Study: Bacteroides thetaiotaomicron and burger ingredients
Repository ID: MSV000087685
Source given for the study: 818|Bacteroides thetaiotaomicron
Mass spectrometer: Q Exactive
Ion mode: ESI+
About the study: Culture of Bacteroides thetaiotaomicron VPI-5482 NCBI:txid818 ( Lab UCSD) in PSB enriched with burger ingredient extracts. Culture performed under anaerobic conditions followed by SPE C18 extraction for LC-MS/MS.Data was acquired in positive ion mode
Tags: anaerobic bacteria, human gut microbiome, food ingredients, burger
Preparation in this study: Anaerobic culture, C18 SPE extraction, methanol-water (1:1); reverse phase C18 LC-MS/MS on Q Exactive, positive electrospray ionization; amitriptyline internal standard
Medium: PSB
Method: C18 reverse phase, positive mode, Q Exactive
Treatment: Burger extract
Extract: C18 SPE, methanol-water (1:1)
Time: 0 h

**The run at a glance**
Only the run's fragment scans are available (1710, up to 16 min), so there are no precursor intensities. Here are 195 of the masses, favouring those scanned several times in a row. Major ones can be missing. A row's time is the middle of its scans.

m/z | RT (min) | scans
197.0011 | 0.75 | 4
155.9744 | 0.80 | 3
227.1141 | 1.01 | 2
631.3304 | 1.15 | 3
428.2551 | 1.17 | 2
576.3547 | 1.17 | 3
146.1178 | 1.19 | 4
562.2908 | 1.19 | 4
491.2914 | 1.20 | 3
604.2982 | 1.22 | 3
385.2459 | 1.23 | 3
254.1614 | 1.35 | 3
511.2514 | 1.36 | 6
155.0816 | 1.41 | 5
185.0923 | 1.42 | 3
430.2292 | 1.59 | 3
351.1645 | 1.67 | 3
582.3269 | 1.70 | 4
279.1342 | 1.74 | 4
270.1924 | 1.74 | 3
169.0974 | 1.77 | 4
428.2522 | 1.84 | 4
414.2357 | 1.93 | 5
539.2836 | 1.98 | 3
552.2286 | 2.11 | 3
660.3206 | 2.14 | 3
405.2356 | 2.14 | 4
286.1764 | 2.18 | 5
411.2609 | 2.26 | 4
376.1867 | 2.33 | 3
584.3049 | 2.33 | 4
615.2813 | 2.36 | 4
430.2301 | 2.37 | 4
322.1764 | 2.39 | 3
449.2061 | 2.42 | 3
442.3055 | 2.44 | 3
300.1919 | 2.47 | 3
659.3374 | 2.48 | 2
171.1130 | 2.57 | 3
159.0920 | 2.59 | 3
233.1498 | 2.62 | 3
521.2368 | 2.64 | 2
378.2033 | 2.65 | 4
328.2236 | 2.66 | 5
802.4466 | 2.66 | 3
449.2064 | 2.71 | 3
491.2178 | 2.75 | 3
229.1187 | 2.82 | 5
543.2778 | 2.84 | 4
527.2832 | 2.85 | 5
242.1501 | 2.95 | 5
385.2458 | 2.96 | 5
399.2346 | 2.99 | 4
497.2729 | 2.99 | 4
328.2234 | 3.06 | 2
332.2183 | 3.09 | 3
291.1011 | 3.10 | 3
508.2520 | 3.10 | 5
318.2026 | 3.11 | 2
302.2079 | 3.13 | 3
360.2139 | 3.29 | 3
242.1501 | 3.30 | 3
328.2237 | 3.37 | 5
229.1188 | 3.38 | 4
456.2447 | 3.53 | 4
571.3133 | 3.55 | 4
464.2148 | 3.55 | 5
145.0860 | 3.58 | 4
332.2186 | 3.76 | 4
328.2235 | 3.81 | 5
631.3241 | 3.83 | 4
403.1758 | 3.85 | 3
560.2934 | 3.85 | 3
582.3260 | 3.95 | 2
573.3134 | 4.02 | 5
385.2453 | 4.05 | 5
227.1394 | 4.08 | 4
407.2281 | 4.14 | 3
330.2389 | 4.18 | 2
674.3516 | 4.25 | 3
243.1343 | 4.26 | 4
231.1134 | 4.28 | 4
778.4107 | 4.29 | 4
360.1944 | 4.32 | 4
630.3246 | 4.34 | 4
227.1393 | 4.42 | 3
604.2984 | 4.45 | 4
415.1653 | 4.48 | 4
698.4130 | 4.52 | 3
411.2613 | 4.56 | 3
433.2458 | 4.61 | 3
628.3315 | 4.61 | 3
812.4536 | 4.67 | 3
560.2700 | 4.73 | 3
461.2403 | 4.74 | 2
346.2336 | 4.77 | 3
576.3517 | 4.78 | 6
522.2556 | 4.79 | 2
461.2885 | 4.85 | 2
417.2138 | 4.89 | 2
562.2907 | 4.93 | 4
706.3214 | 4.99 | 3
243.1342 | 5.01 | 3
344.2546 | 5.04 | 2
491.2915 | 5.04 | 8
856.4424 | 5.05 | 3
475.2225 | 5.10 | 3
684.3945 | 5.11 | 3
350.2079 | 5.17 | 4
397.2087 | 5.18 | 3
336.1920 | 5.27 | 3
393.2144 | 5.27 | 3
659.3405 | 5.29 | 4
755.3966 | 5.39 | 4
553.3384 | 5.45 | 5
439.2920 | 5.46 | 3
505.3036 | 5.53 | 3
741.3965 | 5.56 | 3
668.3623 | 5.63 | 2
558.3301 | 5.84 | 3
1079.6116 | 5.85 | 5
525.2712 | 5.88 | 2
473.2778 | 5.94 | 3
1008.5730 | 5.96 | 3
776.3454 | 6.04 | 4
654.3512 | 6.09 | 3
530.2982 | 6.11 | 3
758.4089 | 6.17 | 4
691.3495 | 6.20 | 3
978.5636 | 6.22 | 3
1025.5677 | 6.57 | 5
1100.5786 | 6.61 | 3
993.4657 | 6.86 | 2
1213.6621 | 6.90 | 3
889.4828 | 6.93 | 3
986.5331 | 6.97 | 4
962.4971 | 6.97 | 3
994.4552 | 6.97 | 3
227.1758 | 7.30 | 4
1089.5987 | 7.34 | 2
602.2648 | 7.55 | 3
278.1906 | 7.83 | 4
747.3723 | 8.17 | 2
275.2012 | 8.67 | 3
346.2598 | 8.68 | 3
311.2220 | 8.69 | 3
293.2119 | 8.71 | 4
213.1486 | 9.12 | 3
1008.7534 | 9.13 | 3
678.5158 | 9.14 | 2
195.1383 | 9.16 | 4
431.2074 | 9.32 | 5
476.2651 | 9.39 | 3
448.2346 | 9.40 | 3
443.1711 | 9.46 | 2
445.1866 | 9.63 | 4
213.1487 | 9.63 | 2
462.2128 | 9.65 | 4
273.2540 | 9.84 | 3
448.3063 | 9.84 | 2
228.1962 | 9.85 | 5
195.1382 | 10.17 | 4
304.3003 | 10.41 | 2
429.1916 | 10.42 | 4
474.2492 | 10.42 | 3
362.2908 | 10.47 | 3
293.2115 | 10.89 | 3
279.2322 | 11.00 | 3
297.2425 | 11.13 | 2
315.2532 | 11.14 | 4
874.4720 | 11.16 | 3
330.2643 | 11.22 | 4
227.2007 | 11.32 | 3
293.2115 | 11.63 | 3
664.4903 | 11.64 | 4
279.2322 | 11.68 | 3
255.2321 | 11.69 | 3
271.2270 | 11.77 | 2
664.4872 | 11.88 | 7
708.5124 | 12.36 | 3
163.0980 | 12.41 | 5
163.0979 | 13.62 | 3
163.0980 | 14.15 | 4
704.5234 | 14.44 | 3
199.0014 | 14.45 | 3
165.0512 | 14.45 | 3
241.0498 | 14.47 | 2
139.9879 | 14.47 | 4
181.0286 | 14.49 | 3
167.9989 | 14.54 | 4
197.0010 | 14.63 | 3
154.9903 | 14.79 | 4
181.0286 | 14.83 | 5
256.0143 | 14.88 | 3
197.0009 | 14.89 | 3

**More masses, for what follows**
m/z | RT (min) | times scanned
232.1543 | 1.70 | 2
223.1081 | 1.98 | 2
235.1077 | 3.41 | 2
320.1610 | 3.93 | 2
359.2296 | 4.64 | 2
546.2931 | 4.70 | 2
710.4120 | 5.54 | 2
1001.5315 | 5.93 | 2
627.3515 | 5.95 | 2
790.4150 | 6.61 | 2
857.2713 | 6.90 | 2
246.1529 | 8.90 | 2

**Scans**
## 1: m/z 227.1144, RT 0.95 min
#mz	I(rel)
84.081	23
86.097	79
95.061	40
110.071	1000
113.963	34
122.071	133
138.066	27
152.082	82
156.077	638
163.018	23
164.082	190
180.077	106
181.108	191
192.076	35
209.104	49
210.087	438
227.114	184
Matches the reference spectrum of Carnosine. Formula C9H14N4O3, ion [M+H]+, structure NCCC(=O)NC(Cc1c[nH]cn1)C(=O)O. Belongs to Organic acids and derivatives / Peptidomimetics.
Annotated peaks:
  m/z 227.114 C9H15N4O3+ (precursor)
  m/z 210.087 C9H12N3O3+ (NH3 lost)
  m/z 209.104 C9H13N4O2+ (H2O lost)
  m/z 192.076 C9H10N3O2+ (H2O + NH3 lost)
  m/z 181.108 C8H13N4O+ (CH2O2 lost)
  m/z 180.077 C8H10N3O2+ (CH5NO lost)
  m/z 164.082 C8H10N3O+ (CH5NO2 lost)
  m/z 156.077 C6H10N3O2+ (C3H5NO lost)
  m/z 152.082 C7H10N3O+ (C2H5NO2 lost)
  m/z 138.066 C6H8N3O+ (C3H7NO2 lost)
  m/z 122.071 C6H8N3+
  m/z 110.071 C5H8N3+ histidine immonium
  m/z 95.061 C5H7N2+

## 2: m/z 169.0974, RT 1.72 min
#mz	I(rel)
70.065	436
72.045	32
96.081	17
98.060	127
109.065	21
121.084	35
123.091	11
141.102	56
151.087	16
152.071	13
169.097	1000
[M+H]+ of C8H12N2O2, probably Cyclo(-Ala-Pro), CC1N=C(O)C2CCCN2C1=O. Class: Carboxylic acids and derivatives.
Annotated peaks:
  m/z 169.097 C8H13N2O2+ (precursor)
  m/z 141.102 C7H13N2O+ (CO lost)
  m/z 109.065 C7H9O+ (CH4N2O lost)
  m/z 98.060 C5H8NO+ (C3H5NO lost)
  m/z 72.045 C3H6NO+ (C5H7NO lost)
  m/z 70.065 C4H8N+ pyrrolinium (proline/pyrrolidine immonium)
Chance of each structure for C8H12N2O2 [M+H]+:
  Cyclo(-Ala-Pro), CC1N=C(O)C2CCCN2C1=O (71%)
  other (29%)

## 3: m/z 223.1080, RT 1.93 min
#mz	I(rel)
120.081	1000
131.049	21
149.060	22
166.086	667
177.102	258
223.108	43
[M+H]+, C11H14N2O3, NCC(=O)NC(Cc1ccccc1)C(=O)O, Glycyl-L-phenylalanine [level 2]. Belongs to Carboxylic acids and derivatives.
Annotated peaks:
  m/z 223.108 C11H15N2O3+ (precursor)
  m/z 177.102 C10H13N2O+ (CH2O2 lost)
  m/z 166.086 C9H12NO2+ (C2H3NO lost)
  m/z 149.060 C9H9O2+ (C2H6N2O lost)
  m/z 131.049 C9H7O+ (C2H8N2O2 lost)
  m/z 120.081 C8H10N+ phenylalanine immonium

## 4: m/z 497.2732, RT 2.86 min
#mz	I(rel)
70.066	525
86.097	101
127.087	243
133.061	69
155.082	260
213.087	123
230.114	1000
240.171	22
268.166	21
Tentatively CCC(C)C(NC(=O)C1CCCN1C(=O)CN)C(=O)N1CCCC1C(=O)NC(CC(N)=O)C(=O)O or a related isomer (C22H36N6O7, [M+H]+).
Annotated peaks:
  m/z 230.114 C9H16N3O4+
  m/z 213.087 C9H13N2O4+
  m/z 155.082 C7H11N2O2+
  m/z 133.061 C4H9N2O3+
  m/z 127.087 C6H11N2O+
  m/z 86.097 C5H12N+
  m/z 70.066 C4H8N+
Chance of each structure for C22H36N6O7 [M+H]+:
  CCC(C)C(NC(=O)C1CCCN1C(=O)CN)C(=O)N1CCCC1C(=O)NC(CC(N)=O)C(=O)O (20%)
  CC(C)CC(NC(=O)C1CCCN1C(=O)CN)C(=O)N1CCCC1C(=O)NC(CC(N)=O)C(=O)O (in silico) (6%)
  other (74%)

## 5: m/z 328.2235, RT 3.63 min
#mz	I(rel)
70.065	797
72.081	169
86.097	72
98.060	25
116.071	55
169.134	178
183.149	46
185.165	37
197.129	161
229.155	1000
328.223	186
Tentatively Diprotin B, CC(C)CC(NC(=O)C1CCCN1C(=O)C(N)C(C)C)C(=O)O or a related isomer (C16H29N3O4, [M+H]+).
Annotated peaks:
  m/z 328.223 C16H30N3O4+ (precursor)
  m/z 229.155 C11H21N2O3+ (C5H9NO lost)
  m/z 197.129 C10H17N2O2+
  m/z 183.149 C10H19N2O+
  m/z 169.134 C9H17N2O+
  m/z 116.071 C5H10NO2+
  m/z 86.097 C5H12N+
  m/z 72.081 C4H10N+
  m/z 70.065 C4H8N+
Chance of each structure for C16H29N3O4 [M+H]+:
  Diprotin B, CC(C)CC(NC(=O)C1CCCN1C(=O)C(N)C(C)C)C(=O)O (30%)
  CCC(C)C(NC(=O)C1CCCN1C(=O)C(N)C(C)C)C(=O)O (11%)
  other (59%)

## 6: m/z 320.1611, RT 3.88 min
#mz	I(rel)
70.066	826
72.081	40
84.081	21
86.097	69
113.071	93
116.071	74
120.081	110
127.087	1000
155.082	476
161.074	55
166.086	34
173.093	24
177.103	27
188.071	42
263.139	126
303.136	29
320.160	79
Tentatively Gly-Phe-Pro, NCC(=O)NC(Cc1ccccc1)C(=O)N1CCCC1C(=O)O or a related isomer (C16H21N3O4, [M+H]+).
Annotated peaks:
  m/z 320.160 C16H22N3O4+ (precursor)
  m/z 263.139 C14H19N2O3+ (C2H3NO lost)
  m/z 188.071 C11H10NO2+
  m/z 155.082 C7H11N2O2+
  m/z 127.087 C6H11N2O+
  m/z 120.081 C8H10N+
  m/z 116.071 C5H10NO2+
  m/z 113.071 C5H9N2O+
  m/z 86.097 C5H12N+
  m/z 70.066 C4H8N+
Chance of each structure for C16H21N3O4 [M+H]+:
  Gly-Phe-Pro, NCC(=O)NC(Cc1ccccc1)C(=O)N1CCCC1C(=O)O (34%)
  Gly-Pro-Phe, NCC(=O)N1CCCC1C(=O)NC(Cc1ccccc1)C(=O)O (15%)
  other (51%)

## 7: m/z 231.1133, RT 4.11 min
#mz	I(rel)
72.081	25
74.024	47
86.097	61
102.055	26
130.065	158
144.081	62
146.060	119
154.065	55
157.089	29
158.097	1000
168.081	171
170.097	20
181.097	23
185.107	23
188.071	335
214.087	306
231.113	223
Neutral formula C13H14N2O2 ([M+H]+); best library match Tetrahydroharman-3-carboxylic acid, SMILES CC1NC(C(=O)O)Cc2c1[nH]c1ccccc21.
Annotated peaks:
  m/z 231.113 C13H15N2O2+ (precursor)
  m/z 214.087 C13H12NO2+ (NH3 lost)
  m/z 188.071 C11H10NO2+ (C2H5N lost)
  m/z 185.107 C12H13N2+ (CH2O2 lost)
  m/z 170.097 C12H12N+ (CH3NO2 lost)
  m/z 168.081 C12H10N+ (CH5NO2 lost)
  m/z 158.097 C11H12N+ (C2H3NO2 lost)
  m/z 154.065 C11H8N+ (C2H7NO2 lost)
  m/z 146.060 C9H8NO+ (C4H7NO lost)
  m/z 144.081 C10H10N+ (C3H5NO2 lost)
  m/z 130.065 C9H8N+ indolylmethyl (quinolinium)
  m/z 102.055 C4H8NO2+
  m/z 74.024 C2H4NO2+

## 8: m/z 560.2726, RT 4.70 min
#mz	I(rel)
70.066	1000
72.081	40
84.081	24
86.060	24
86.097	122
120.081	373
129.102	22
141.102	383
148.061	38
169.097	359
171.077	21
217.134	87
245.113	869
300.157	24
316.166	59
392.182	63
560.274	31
Likely CC(N)C(=O)N1CCCC1C(=O)NC(Cc1ccccc1)C(=O)N1CCCC1C(=O)NC(CCC(=O)O)C(=O)O or a close isomer (C27H37N5O8, [M+H]+).
Annotated peaks:
  m/z 560.274 C27H38N5O8+ (precursor)
  m/z 392.182 C19H26N3O6+
  m/z 316.166 C17H22N3O3+
  m/z 245.113 C10H17N2O5+
  m/z 217.134 C13H17N2O+
  m/z 169.097 C8H13N2O2+
  m/z 141.102 C7H13N2O+
  m/z 120.081 C8H10N+
  m/z 86.097 C5H12N+
  m/z 72.081 C4H10N+
  m/z 70.066 C4H8N+

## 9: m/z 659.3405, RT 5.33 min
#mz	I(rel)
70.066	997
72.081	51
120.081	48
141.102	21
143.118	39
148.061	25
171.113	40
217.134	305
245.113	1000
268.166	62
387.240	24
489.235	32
Likely CC(NC(=O)C(N)C(C)C)C(=O)N1CCCC1C(=O)NC(Cc1ccccc1)C(=O)N1CCCC1C(=O)NC(CCC(=O)O)C(=O)O or a close isomer (C32H46N6O9, [M+H]+). Class: Carboxylic acids and derivatives.
Annotated peaks:
  m/z 268.166 C13H22N3O3+
  m/z 245.113 C10H17N2O5+
  m/z 217.134 C13H17N2O+
  m/z 120.081 C8H10N+
  m/z 72.081 C4H10N+
  m/z 70.066 C4H8N+

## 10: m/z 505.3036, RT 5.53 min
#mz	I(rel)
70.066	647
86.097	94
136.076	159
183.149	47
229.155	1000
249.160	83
Tentatively CCC(C)C(NC(=O)C1CCCN1C(=O)C(NC(=O)C(N)Cc1ccc(O)cc1)C(C)CC)C(=O)O or a related isomer (C26H40N4O6, [M+H]+).
Annotated peaks:
  m/z 249.160 C14H21N2O2+
  m/z 229.155 C11H21N2O3+
  m/z 183.149 C10H19N2O+
  m/z 136.076 C8H10NO+
  m/z 86.097 C5H12N+
  m/z 70.066 C4H8N+

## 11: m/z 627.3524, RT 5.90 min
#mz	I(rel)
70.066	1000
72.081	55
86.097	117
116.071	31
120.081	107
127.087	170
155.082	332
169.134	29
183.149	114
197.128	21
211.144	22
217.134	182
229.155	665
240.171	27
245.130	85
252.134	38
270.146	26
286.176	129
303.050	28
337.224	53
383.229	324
Likely Isoleucine, L-prolyl-phenylalanyl-prolylglycyl-prolyl-, CCC(C)C(NC(=O)C1CCCN1C(=O)CNC(=O)C1CCCN1C(=O)C(Cc1ccccc1)NC(=O)C1CCCN1)C(=O)O or a close isomer (C32H46N6O7, [M+H]+). Class: Polypeptides.
Annotated peaks:
  m/z 383.229 C18H31N4O5+
  m/z 337.224 C17H29N4O3+
  m/z 286.176 C13H24N3O4+
  m/z 229.155 C11H21N2O3+
  m/z 217.134 C13H17N2O+
  m/z 183.149 C10H19N2O+
  m/z 155.082 C7H11N2O2+
  m/z 127.087 C6H11N2O+
  m/z 120.081 C8H10N+
  m/z 86.097 C5H12N+
  m/z 72.081 C4H10N+
  m/z 70.066 C4H8N+

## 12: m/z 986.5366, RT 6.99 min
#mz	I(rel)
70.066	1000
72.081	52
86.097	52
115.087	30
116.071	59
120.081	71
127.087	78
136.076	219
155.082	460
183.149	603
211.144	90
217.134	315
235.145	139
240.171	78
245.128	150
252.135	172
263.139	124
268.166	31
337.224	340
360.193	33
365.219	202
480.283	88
Tentatively CCC(C)C(NC(=O)C1CCCN1C(=O)CNC(=O)C1CCCN1C(=O)C(Cc1ccccc1)NC(=O)C1CCCN1C(=O)C(Cc1ccc(O)cc1)NC(=O)C(N)C(C)C)C(=O)N1CCCC1C(=O)O or a related isomer (C51H71N9O11, [M+H]+).
Annotated peaks:
  m/z 337.224 C17H29N4O3+
  m/z 263.139 C14H19N2O3+
  m/z 252.135 C12H18N3O3+
  m/z 245.128 C14H17N2O2+
  m/z 240.171 C12H22N3O2+
  m/z 235.145 C13H19N2O2+
  m/z 217.134 C13H17N2O+
  m/z 211.144 C11H19N2O2+
  m/z 183.149 C10H19N2O+
  m/z 155.082 C7H11N2O2+
  m/z 136.076 C8H10NO+
  m/z 127.087 C6H11N2O+
  m/z 120.081 C8H10N+
  m/z 116.071 C5H10NO2+
  m/z 86.097 C5H12N+
  m/z 72.081 C4H10N+
  m/z 70.066 C4H8N+
Chance of each structure for C51H71N9O11 [M+H]+:
  CCC(C)C(NC(=O)C1CCCN1C(=O)CNC(=O)C1CCCN1C(=O)C(Cc1ccccc1)NC(=O)C1CCCN1C(=O)C(Cc1ccc(O)cc1)NC(=O)C(N)C(C)C)C(=O)N1CCCC1C(=O)O (35%)
  other (65%)

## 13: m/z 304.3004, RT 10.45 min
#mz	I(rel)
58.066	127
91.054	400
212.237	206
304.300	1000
Benzododecinium, CCCCCCCCCCCC[N+](C)(C)Cc1ccccc1 or a close isomer (C21H38N, [M]+). Class: Benzene and substituted derivatives.
Annotated peaks:
  m/z 304.300 C21H38N+ (precursor)
  m/z 212.237 C14H30N+ (C7H8 lost)
  m/z 91.054 C7H7+
  m/z 58.066 C3H8N+

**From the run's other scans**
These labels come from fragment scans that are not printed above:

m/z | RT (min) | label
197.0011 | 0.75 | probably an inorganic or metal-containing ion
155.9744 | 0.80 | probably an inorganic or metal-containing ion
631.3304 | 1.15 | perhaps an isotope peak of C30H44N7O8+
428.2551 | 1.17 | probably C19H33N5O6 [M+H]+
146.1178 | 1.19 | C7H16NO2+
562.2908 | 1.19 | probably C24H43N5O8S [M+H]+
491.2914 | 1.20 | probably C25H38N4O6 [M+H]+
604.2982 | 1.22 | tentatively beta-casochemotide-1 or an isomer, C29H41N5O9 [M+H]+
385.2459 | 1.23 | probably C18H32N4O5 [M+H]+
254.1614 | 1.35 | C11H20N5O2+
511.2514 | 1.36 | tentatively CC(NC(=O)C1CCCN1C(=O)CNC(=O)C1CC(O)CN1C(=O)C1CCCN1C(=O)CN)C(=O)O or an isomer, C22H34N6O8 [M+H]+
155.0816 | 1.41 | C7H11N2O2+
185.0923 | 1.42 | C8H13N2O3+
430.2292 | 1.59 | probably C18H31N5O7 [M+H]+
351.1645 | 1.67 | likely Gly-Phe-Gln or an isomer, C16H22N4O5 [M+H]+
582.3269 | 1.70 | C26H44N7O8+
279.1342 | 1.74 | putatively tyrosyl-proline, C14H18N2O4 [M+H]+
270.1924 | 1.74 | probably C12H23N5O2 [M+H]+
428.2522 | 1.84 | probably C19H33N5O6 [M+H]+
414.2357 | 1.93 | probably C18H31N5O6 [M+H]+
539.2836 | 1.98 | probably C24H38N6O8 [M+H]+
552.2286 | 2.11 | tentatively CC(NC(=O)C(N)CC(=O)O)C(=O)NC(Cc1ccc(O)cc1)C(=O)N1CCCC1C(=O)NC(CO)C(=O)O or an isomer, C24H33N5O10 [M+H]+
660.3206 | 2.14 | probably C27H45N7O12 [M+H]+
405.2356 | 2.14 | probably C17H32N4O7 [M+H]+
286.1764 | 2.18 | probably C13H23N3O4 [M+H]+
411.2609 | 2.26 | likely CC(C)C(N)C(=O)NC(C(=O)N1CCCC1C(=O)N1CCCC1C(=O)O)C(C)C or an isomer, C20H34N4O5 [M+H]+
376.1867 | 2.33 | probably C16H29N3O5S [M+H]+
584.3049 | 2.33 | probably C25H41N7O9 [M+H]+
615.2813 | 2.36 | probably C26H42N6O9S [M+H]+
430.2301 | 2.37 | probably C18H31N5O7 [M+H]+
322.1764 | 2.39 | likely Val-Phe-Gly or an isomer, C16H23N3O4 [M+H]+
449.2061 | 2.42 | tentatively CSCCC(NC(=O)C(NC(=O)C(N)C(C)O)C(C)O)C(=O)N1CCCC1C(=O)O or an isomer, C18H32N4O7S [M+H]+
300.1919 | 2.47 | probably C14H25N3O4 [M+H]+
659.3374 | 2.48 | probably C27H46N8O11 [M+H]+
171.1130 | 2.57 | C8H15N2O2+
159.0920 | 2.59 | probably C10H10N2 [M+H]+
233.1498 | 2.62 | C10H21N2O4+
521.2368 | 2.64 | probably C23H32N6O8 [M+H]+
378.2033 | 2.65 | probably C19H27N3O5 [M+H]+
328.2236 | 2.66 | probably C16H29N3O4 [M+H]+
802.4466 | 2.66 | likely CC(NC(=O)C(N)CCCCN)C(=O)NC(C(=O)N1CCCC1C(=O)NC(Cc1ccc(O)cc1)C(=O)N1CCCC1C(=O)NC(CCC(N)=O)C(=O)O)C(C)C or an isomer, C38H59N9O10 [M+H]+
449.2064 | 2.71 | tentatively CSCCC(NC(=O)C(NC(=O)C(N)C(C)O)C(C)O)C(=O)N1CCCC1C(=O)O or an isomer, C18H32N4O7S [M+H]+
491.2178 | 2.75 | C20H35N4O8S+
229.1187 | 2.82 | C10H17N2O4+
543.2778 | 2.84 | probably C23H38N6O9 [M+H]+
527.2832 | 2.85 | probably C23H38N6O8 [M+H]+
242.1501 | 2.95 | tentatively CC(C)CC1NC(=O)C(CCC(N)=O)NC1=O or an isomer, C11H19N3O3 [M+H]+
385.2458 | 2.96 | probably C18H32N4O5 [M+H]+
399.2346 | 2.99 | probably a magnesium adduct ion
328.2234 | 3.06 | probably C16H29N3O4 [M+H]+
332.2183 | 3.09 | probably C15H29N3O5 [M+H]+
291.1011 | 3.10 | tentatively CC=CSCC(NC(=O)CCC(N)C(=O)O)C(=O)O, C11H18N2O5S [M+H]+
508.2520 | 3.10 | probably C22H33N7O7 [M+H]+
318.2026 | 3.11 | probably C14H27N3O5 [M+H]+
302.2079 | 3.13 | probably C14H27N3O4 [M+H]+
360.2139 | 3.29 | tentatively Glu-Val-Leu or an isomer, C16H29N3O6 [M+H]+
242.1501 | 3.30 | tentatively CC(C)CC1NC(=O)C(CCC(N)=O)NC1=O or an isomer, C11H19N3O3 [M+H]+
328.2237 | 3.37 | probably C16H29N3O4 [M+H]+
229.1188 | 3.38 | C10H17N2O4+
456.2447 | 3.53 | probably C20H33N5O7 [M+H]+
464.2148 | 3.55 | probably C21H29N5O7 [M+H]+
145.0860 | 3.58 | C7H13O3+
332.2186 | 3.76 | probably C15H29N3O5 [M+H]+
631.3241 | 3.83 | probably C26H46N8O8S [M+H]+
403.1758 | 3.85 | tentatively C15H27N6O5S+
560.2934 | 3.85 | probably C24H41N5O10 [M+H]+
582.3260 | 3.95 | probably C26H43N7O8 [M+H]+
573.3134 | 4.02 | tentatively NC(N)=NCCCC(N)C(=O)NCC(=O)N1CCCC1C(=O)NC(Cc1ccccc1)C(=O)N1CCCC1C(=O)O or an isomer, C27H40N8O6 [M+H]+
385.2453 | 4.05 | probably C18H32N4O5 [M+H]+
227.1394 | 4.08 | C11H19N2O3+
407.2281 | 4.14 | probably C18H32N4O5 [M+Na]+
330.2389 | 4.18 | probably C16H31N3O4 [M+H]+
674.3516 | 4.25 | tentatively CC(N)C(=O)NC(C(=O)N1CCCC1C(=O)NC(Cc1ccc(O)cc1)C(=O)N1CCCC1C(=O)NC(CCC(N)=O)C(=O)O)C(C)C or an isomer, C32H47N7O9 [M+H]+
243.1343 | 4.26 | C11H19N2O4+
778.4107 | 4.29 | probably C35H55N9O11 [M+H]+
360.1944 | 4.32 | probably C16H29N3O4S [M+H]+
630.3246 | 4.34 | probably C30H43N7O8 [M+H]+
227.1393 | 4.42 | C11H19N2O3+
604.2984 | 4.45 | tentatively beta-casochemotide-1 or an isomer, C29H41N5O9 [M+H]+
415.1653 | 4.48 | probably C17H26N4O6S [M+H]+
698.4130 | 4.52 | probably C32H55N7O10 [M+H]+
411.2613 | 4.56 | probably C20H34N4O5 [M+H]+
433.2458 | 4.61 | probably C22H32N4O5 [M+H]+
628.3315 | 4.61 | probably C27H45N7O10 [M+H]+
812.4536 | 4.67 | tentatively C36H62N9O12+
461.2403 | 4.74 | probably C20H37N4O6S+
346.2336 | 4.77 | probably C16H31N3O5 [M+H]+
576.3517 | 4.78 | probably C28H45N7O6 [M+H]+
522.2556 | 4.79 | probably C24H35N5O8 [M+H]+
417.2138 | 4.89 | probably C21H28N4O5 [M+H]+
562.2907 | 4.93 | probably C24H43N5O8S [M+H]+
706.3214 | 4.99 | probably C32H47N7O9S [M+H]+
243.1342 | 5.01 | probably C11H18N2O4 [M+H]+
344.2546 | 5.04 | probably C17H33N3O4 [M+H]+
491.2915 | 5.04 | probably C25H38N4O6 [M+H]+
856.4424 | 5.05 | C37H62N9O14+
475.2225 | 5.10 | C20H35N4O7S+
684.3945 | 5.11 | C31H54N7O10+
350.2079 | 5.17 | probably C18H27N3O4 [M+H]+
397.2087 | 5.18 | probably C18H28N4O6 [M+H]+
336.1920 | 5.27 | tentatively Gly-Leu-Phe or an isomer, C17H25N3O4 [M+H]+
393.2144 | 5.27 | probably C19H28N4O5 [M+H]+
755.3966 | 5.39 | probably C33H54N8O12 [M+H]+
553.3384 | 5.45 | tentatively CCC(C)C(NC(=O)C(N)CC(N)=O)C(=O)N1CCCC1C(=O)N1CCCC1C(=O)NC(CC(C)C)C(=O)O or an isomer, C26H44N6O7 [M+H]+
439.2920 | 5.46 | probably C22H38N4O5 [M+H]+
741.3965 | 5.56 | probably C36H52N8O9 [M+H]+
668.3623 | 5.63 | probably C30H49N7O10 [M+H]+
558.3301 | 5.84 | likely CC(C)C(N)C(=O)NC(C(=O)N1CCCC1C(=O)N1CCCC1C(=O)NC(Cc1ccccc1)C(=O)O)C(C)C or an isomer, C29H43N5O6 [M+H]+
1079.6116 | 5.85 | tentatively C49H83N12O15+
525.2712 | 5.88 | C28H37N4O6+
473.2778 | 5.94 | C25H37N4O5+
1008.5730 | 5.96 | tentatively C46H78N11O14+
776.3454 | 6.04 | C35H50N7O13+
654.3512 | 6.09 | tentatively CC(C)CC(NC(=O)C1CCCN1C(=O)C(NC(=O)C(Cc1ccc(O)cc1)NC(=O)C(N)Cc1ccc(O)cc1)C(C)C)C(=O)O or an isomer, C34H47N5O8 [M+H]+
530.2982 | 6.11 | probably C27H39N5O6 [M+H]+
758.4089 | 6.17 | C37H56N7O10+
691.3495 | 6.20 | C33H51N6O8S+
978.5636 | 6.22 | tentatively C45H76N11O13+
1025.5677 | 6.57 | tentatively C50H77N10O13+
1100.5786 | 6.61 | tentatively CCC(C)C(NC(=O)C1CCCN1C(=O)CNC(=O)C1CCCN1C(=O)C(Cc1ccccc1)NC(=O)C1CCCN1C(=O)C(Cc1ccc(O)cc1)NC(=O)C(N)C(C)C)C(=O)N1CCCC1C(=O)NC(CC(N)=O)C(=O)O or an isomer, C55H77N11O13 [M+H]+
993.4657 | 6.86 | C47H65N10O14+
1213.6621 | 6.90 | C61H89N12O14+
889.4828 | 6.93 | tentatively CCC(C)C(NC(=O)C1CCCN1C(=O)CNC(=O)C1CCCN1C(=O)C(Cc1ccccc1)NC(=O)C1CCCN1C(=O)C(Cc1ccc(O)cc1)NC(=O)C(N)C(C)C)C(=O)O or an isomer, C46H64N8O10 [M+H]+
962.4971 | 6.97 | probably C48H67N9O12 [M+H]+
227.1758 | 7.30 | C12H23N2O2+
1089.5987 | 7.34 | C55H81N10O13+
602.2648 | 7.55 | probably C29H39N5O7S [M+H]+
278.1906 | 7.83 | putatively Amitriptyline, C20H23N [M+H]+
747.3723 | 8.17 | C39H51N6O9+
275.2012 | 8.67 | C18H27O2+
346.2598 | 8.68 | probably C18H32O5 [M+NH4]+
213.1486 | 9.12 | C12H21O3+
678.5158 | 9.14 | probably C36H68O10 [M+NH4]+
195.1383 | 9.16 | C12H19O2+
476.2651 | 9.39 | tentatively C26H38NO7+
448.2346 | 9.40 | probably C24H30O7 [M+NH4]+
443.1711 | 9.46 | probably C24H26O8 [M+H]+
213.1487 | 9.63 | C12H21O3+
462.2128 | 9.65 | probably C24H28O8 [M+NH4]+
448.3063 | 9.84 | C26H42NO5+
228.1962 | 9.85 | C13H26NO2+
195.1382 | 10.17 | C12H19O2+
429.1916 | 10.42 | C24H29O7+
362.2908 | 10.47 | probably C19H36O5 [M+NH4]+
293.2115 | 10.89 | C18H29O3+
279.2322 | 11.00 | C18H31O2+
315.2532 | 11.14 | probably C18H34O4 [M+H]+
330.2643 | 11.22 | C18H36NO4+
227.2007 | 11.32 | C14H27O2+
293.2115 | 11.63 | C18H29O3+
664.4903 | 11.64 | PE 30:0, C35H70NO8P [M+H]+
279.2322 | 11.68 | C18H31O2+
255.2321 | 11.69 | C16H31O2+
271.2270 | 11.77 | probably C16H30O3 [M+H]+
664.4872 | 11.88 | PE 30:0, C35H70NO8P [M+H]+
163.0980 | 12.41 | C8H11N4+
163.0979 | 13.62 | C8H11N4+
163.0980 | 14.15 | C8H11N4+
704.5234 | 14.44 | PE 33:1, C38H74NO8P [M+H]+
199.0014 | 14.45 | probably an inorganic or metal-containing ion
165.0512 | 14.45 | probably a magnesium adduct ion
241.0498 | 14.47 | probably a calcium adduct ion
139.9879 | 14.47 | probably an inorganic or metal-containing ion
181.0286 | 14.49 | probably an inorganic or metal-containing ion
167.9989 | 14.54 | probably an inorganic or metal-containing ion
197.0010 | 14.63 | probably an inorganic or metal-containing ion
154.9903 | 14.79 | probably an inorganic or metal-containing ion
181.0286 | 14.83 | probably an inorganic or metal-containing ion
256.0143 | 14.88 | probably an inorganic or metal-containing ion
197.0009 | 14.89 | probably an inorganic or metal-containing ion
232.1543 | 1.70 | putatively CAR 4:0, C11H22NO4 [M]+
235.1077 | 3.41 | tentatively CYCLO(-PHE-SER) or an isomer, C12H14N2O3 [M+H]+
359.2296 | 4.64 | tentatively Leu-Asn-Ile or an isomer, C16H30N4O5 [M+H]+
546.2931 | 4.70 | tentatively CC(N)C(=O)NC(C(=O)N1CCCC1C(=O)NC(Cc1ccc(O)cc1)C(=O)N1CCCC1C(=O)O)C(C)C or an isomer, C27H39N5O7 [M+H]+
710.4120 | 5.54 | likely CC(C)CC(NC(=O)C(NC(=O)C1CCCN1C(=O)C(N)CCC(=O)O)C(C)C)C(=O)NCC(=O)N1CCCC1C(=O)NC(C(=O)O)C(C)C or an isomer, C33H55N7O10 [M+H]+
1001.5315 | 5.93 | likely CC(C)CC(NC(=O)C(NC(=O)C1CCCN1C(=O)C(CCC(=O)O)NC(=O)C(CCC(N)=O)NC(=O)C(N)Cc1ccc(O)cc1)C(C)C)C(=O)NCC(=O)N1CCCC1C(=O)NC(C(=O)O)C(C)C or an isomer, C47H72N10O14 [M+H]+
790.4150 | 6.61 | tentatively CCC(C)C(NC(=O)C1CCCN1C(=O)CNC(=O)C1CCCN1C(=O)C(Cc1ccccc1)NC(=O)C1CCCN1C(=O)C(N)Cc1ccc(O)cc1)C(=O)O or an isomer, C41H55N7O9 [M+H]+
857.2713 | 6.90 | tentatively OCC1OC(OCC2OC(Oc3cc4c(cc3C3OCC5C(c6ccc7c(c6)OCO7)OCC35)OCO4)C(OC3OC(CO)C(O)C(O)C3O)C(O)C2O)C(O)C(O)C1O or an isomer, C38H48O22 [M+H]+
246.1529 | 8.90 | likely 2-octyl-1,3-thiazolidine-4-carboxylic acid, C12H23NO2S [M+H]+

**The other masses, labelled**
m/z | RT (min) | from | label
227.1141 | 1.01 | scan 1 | putatively Carnosine, C9H14N4O3 [M+H]+
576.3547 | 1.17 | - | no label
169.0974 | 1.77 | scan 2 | likely Cyclo(-Ala-Pro), C8H12N2O2 [M+H]+
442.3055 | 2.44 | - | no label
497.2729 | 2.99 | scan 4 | tentatively CCC(C)C(NC(=O)C1CCCN1C(=O)CN)C(=O)N1CCCC1C(=O)NC(CC(N)=O)C(=O)O or an isomer, C22H36N6O7 [M+H]+
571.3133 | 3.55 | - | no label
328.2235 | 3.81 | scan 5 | tentatively Diprotin B or an isomer, C16H29N3O4 [M+H]+
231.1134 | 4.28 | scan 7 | putatively Tetrahydroharman-3-carboxylic acid, C13H14N2O2 [M+H]+
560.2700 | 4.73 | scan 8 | likely CC(N)C(=O)N1CCCC1C(=O)NC(Cc1ccccc1)C(=O)N1CCCC1C(=O)NC(CCC(=O)O)C(=O)O or an isomer, C27H37N5O8 [M+H]+
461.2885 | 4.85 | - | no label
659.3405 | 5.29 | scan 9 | likely CC(NC(=O)C(N)C(C)C)C(=O)N1CCCC1C(=O)NC(Cc1ccccc1)C(=O)N1CCCC1C(=O)NC(CCC(=O)O)C(=O)O or an isomer, C32H46N6O9 [M+H]+
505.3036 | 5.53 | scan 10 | tentatively CCC(C)C(NC(=O)C1CCCN1C(=O)C(NC(=O)C(N)Cc1ccc(O)cc1)C(C)CC)C(=O)O or an isomer, C26H40N4O6 [M+H]+
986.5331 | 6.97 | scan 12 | tentatively CCC(C)C(NC(=O)C1CCCN1C(=O)CNC(=O)C1CCCN1C(=O)C(Cc1ccccc1)NC(=O)C1CCCN1C(=O)C(Cc1ccc(O)cc1)NC(=O)C(N)C(C)C)C(=O)N1CCCC1C(=O)O or an isomer, C51H71N9O11 [M+H]+
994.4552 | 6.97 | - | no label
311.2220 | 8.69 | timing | probably [M+H-H2O]+ of the molecule that gives 346.2598 (C18H32O5)
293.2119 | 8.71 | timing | probably [M+H-2H2O]+ of the molecule that gives 346.2598 (C18H32O5)
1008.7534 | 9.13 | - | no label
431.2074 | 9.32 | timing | probably [M+H]+ of the molecule that gives 448.2346 (C24H30O7)
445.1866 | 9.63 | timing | probably [M+H]+ of the molecule that gives 462.2128 (C24H28O8)
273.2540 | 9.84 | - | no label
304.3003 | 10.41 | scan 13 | Benzododecinium or an isomer, C21H38N [M]+, usually a lab contaminant
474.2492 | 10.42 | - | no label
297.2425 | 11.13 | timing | probably [M+H-H2O]+ of the molecule that gives 315.2532 (C18H34O4)
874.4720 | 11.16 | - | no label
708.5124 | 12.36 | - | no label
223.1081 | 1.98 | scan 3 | putatively Glycyl-L-phenylalanine, C11H14N2O3 [M+H]+
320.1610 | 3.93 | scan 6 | tentatively Gly-Phe-Pro or an isomer, C16H21N3O4 [M+H]+
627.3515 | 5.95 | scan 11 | likely Isoleucine, L-prolyl-phenylalanyl-prolylglycyl-prolyl- or an isomer, C32H46N6O7 [M+H]+

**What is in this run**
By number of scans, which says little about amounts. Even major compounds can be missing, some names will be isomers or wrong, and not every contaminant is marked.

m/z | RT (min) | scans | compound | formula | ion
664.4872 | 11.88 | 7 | PE 30:0 | C35H70NO8P | [M+H]+
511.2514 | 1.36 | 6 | tentatively CC(NC(=O)C1CCCN1C(=O)CNC(=O)C1CC(O)CN1C(=O)C1CCCN1C(=O)CN)C(=O)O or an isomer | C22H34N6O8 | [M+H]+
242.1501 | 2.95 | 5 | tentatively CC(C)CC1NC(=O)C(CCC(N)=O)NC1=O or an isomer | C11H19N3O3 | [M+H]+
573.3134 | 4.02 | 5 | tentatively NC(N)=NCCCC(N)C(=O)NCC(=O)N1CCCC1C(=O)NC(Cc1ccccc1)C(=O)N1CCCC1C(=O)O or an isomer | C27H40N8O6 | [M+H]+
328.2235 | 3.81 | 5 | tentatively Diprotin B or an isomer | C16H29N3O4 | [M+H]+
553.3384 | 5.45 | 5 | tentatively CCC(C)C(NC(=O)C(N)CC(N)=O)C(=O)N1CCCC1C(=O)N1CCCC1C(=O)NC(CC(C)C)C(=O)O or an isomer | C26H44N6O7 | [M+H]+
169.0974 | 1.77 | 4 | likely Cyclo(-Ala-Pro) | C8H12N2O2 | [M+H]+
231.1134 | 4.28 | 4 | putatively Tetrahydroharman-3-carboxylic acid | C13H14N2O2 | [M+H]+
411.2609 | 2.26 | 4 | likely CC(C)C(N)C(=O)NC(C(=O)N1CCCC1C(=O)N1CCCC1C(=O)O)C(C)C or an isomer | C20H34N4O5 | [M+H]+
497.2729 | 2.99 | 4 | tentatively CCC(C)C(NC(=O)C1CCCN1C(=O)CN)C(=O)N1CCCC1C(=O)NC(CC(N)=O)C(=O)O or an isomer | C22H36N6O7 | [M+H]+
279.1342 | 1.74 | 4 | putatively tyrosyl-proline | C14H18N2O4 | [M+H]+
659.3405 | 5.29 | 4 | likely CC(NC(=O)C(N)C(C)C)C(=O)N1CCCC1C(=O)NC(Cc1ccccc1)C(=O)N1CCCC1C(=O)NC(CCC(=O)O)C(=O)O or an isomer | C32H46N6O9 | [M+H]+
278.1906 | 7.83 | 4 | putatively Amitriptyline | C20H23N | [M+H]+
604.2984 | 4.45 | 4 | tentatively beta-casochemotide-1 or an isomer | C29H41N5O9 | [M+H]+
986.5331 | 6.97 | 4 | tentatively CCC(C)C(NC(=O)C1CCCN1C(=O)CNC(=O)C1CCCN1C(=O)C(Cc1ccccc1)NC(=O)C1CCCN1C(=O)C(Cc1ccc(O)cc1)NC(=O)C(N)C(C)C)C(=O)N1CCCC1C(=O)O or an isomer | C51H71N9O11 | [M+H]+
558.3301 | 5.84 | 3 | likely CC(C)C(N)C(=O)NC(C(=O)N1CCCC1C(=O)N1CCCC1C(=O)NC(Cc1ccccc1)C(=O)O)C(C)C or an isomer | C29H43N5O6 | [M+H]+
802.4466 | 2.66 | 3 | likely CC(NC(=O)C(N)CCCCN)C(=O)NC(C(=O)N1CCCC1C(=O)NC(Cc1ccc(O)cc1)C(=O)N1CCCC1C(=O)NC(CCC(N)=O)C(=O)O)C(C)C or an isomer | C38H59N9O10 | [M+H]+
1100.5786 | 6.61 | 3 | tentatively CCC(C)C(NC(=O)C1CCCN1C(=O)CNC(=O)C1CCCN1C(=O)C(Cc1ccccc1)NC(=O)C1CCCN1C(=O)C(Cc1ccc(O)cc1)NC(=O)C(N)C(C)C)C(=O)N1CCCC1C(=O)NC(CC(N)=O)C(=O)O or an isomer | C55H77N11O13 | [M+H]+
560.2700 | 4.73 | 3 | likely CC(N)C(=O)N1CCCC1C(=O)NC(Cc1ccccc1)C(=O)N1CCCC1C(=O)NC(CCC(=O)O)C(=O)O or an isomer | C27H37N5O8 | [M+H]+
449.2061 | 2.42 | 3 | tentatively CSCCC(NC(=O)C(NC(=O)C(N)C(C)O)C(C)O)C(=O)N1CCCC1C(=O)O or an isomer | C18H32N4O7S | [M+H]+
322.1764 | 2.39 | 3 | likely Val-Phe-Gly or an isomer | C16H23N3O4 | [M+H]+
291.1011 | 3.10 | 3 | tentatively CC=CSCC(NC(=O)CCC(N)C(=O)O)C(=O)O | C11H18N2O5S | [M+H]+
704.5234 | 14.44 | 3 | PE 33:1 | C38H74NO8P | [M+H]+
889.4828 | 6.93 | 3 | tentatively CCC(C)C(NC(=O)C1CCCN1C(=O)CNC(=O)C1CCCN1C(=O)C(Cc1ccccc1)NC(=O)C1CCCN1C(=O)C(Cc1ccc(O)cc1)NC(=O)C(N)C(C)C)C(=O)O or an isomer | C46H64N8O10 | [M+H]+
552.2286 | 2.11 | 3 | tentatively CC(NC(=O)C(N)CC(=O)O)C(=O)NC(Cc1ccc(O)cc1)C(=O)N1CCCC1C(=O)NC(CO)C(=O)O or an isomer | C24H33N5O10 | [M+H]+
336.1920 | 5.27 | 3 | tentatively Gly-Leu-Phe or an isomer | C17H25N3O4 | [M+H]+
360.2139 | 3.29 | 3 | tentatively Glu-Val-Leu or an isomer | C16H29N3O6 | [M+H]+
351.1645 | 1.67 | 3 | likely Gly-Phe-Gln or an isomer | C16H22N4O5 | [M+H]+
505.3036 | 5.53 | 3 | tentatively CCC(C)C(NC(=O)C1CCCN1C(=O)C(NC(=O)C(N)Cc1ccc(O)cc1)C(C)CC)C(=O)O or an isomer | C26H40N4O6 | [M+H]+
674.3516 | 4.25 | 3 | tentatively CC(N)C(=O)NC(C(=O)N1CCCC1C(=O)NC(Cc1ccc(O)cc1)C(=O)N1CCCC1C(=O)NC(CCC(N)=O)C(=O)O)C(C)C or an isomer | C32H47N7O9 | [M+H]+
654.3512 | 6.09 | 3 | tentatively CC(C)CC(NC(=O)C1CCCN1C(=O)C(NC(=O)C(Cc1ccc(O)cc1)NC(=O)C(N)Cc1ccc(O)cc1)C(C)C)C(=O)O or an isomer | C34H47N5O8 | [M+H]+
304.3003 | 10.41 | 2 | Benzododecinium or an isomer, usually a lab contaminant | C21H38N | [M]+
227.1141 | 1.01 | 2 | putatively Carnosine | C9H14N4O3 | [M+H]+
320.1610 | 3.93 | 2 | tentatively Gly-Phe-Pro or an isomer | C16H21N3O4 | [M+H]+
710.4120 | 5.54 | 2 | likely CC(C)CC(NC(=O)C(NC(=O)C1CCCN1C(=O)C(N)CCC(=O)O)C(C)C)C(=O)NCC(=O)N1CCCC1C(=O)NC(C(=O)O)C(C)C or an isomer | C33H55N7O10 | [M+H]+
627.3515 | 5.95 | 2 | likely Isoleucine, L-prolyl-phenylalanyl-prolylglycyl-prolyl- or an isomer | C32H46N6O7 | [M+H]+
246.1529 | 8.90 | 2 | likely 2-octyl-1,3-thiazolidine-4-carboxylic acid | C12H23NO2S | [M+H]+
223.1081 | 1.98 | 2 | putatively Glycyl-L-phenylalanine | C11H14N2O3 | [M+H]+
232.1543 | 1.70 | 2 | putatively CAR 4:0 | C11H22NO4 | [M]+
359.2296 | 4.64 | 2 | tentatively Leu-Asn-Ile or an isomer | C16H30N4O5 | [M+H]+
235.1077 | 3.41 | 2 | tentatively CYCLO(-PHE-SER) or an isomer | C12H14N2O3 | [M+H]+
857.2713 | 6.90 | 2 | tentatively OCC1OC(OCC2OC(Oc3cc4c(cc3C3OCC5C(c6ccc7c(c6)OCO7)OCC35)OCO4)C(OC3OC(CO)C(O)C(O)C3O)C(O)C2O)C(O)C(O)C1O or an isomer | C38H48O22 | [M+H]+
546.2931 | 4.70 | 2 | tentatively CC(N)C(=O)NC(C(=O)N1CCCC1C(=O)NC(Cc1ccc(O)cc1)C(=O)N1CCCC1C(=O)O)C(C)C or an isomer | C27H39N5O7 | [M+H]+
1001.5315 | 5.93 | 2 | likely CC(C)CC(NC(=O)C(NC(=O)C1CCCN1C(=O)C(CCC(=O)O)NC(=O)C(CCC(N)=O)NC(=O)C(N)Cc1ccc(O)cc1)C(C)C)C(=O)NCC(=O)N1CCCC1C(=O)NC(C(=O)O)C(C)C or an isomer | C47H72N10O14 | [M+H]+
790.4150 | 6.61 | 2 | tentatively CCC(C)C(NC(=O)C1CCCN1C(=O)CNC(=O)C1CCCN1C(=O)C(Cc1ccccc1)NC(=O)C1CCCN1C(=O)C(N)Cc1ccc(O)cc1)C(=O)O or an isomer | C41H55N7O9 | [M+H]+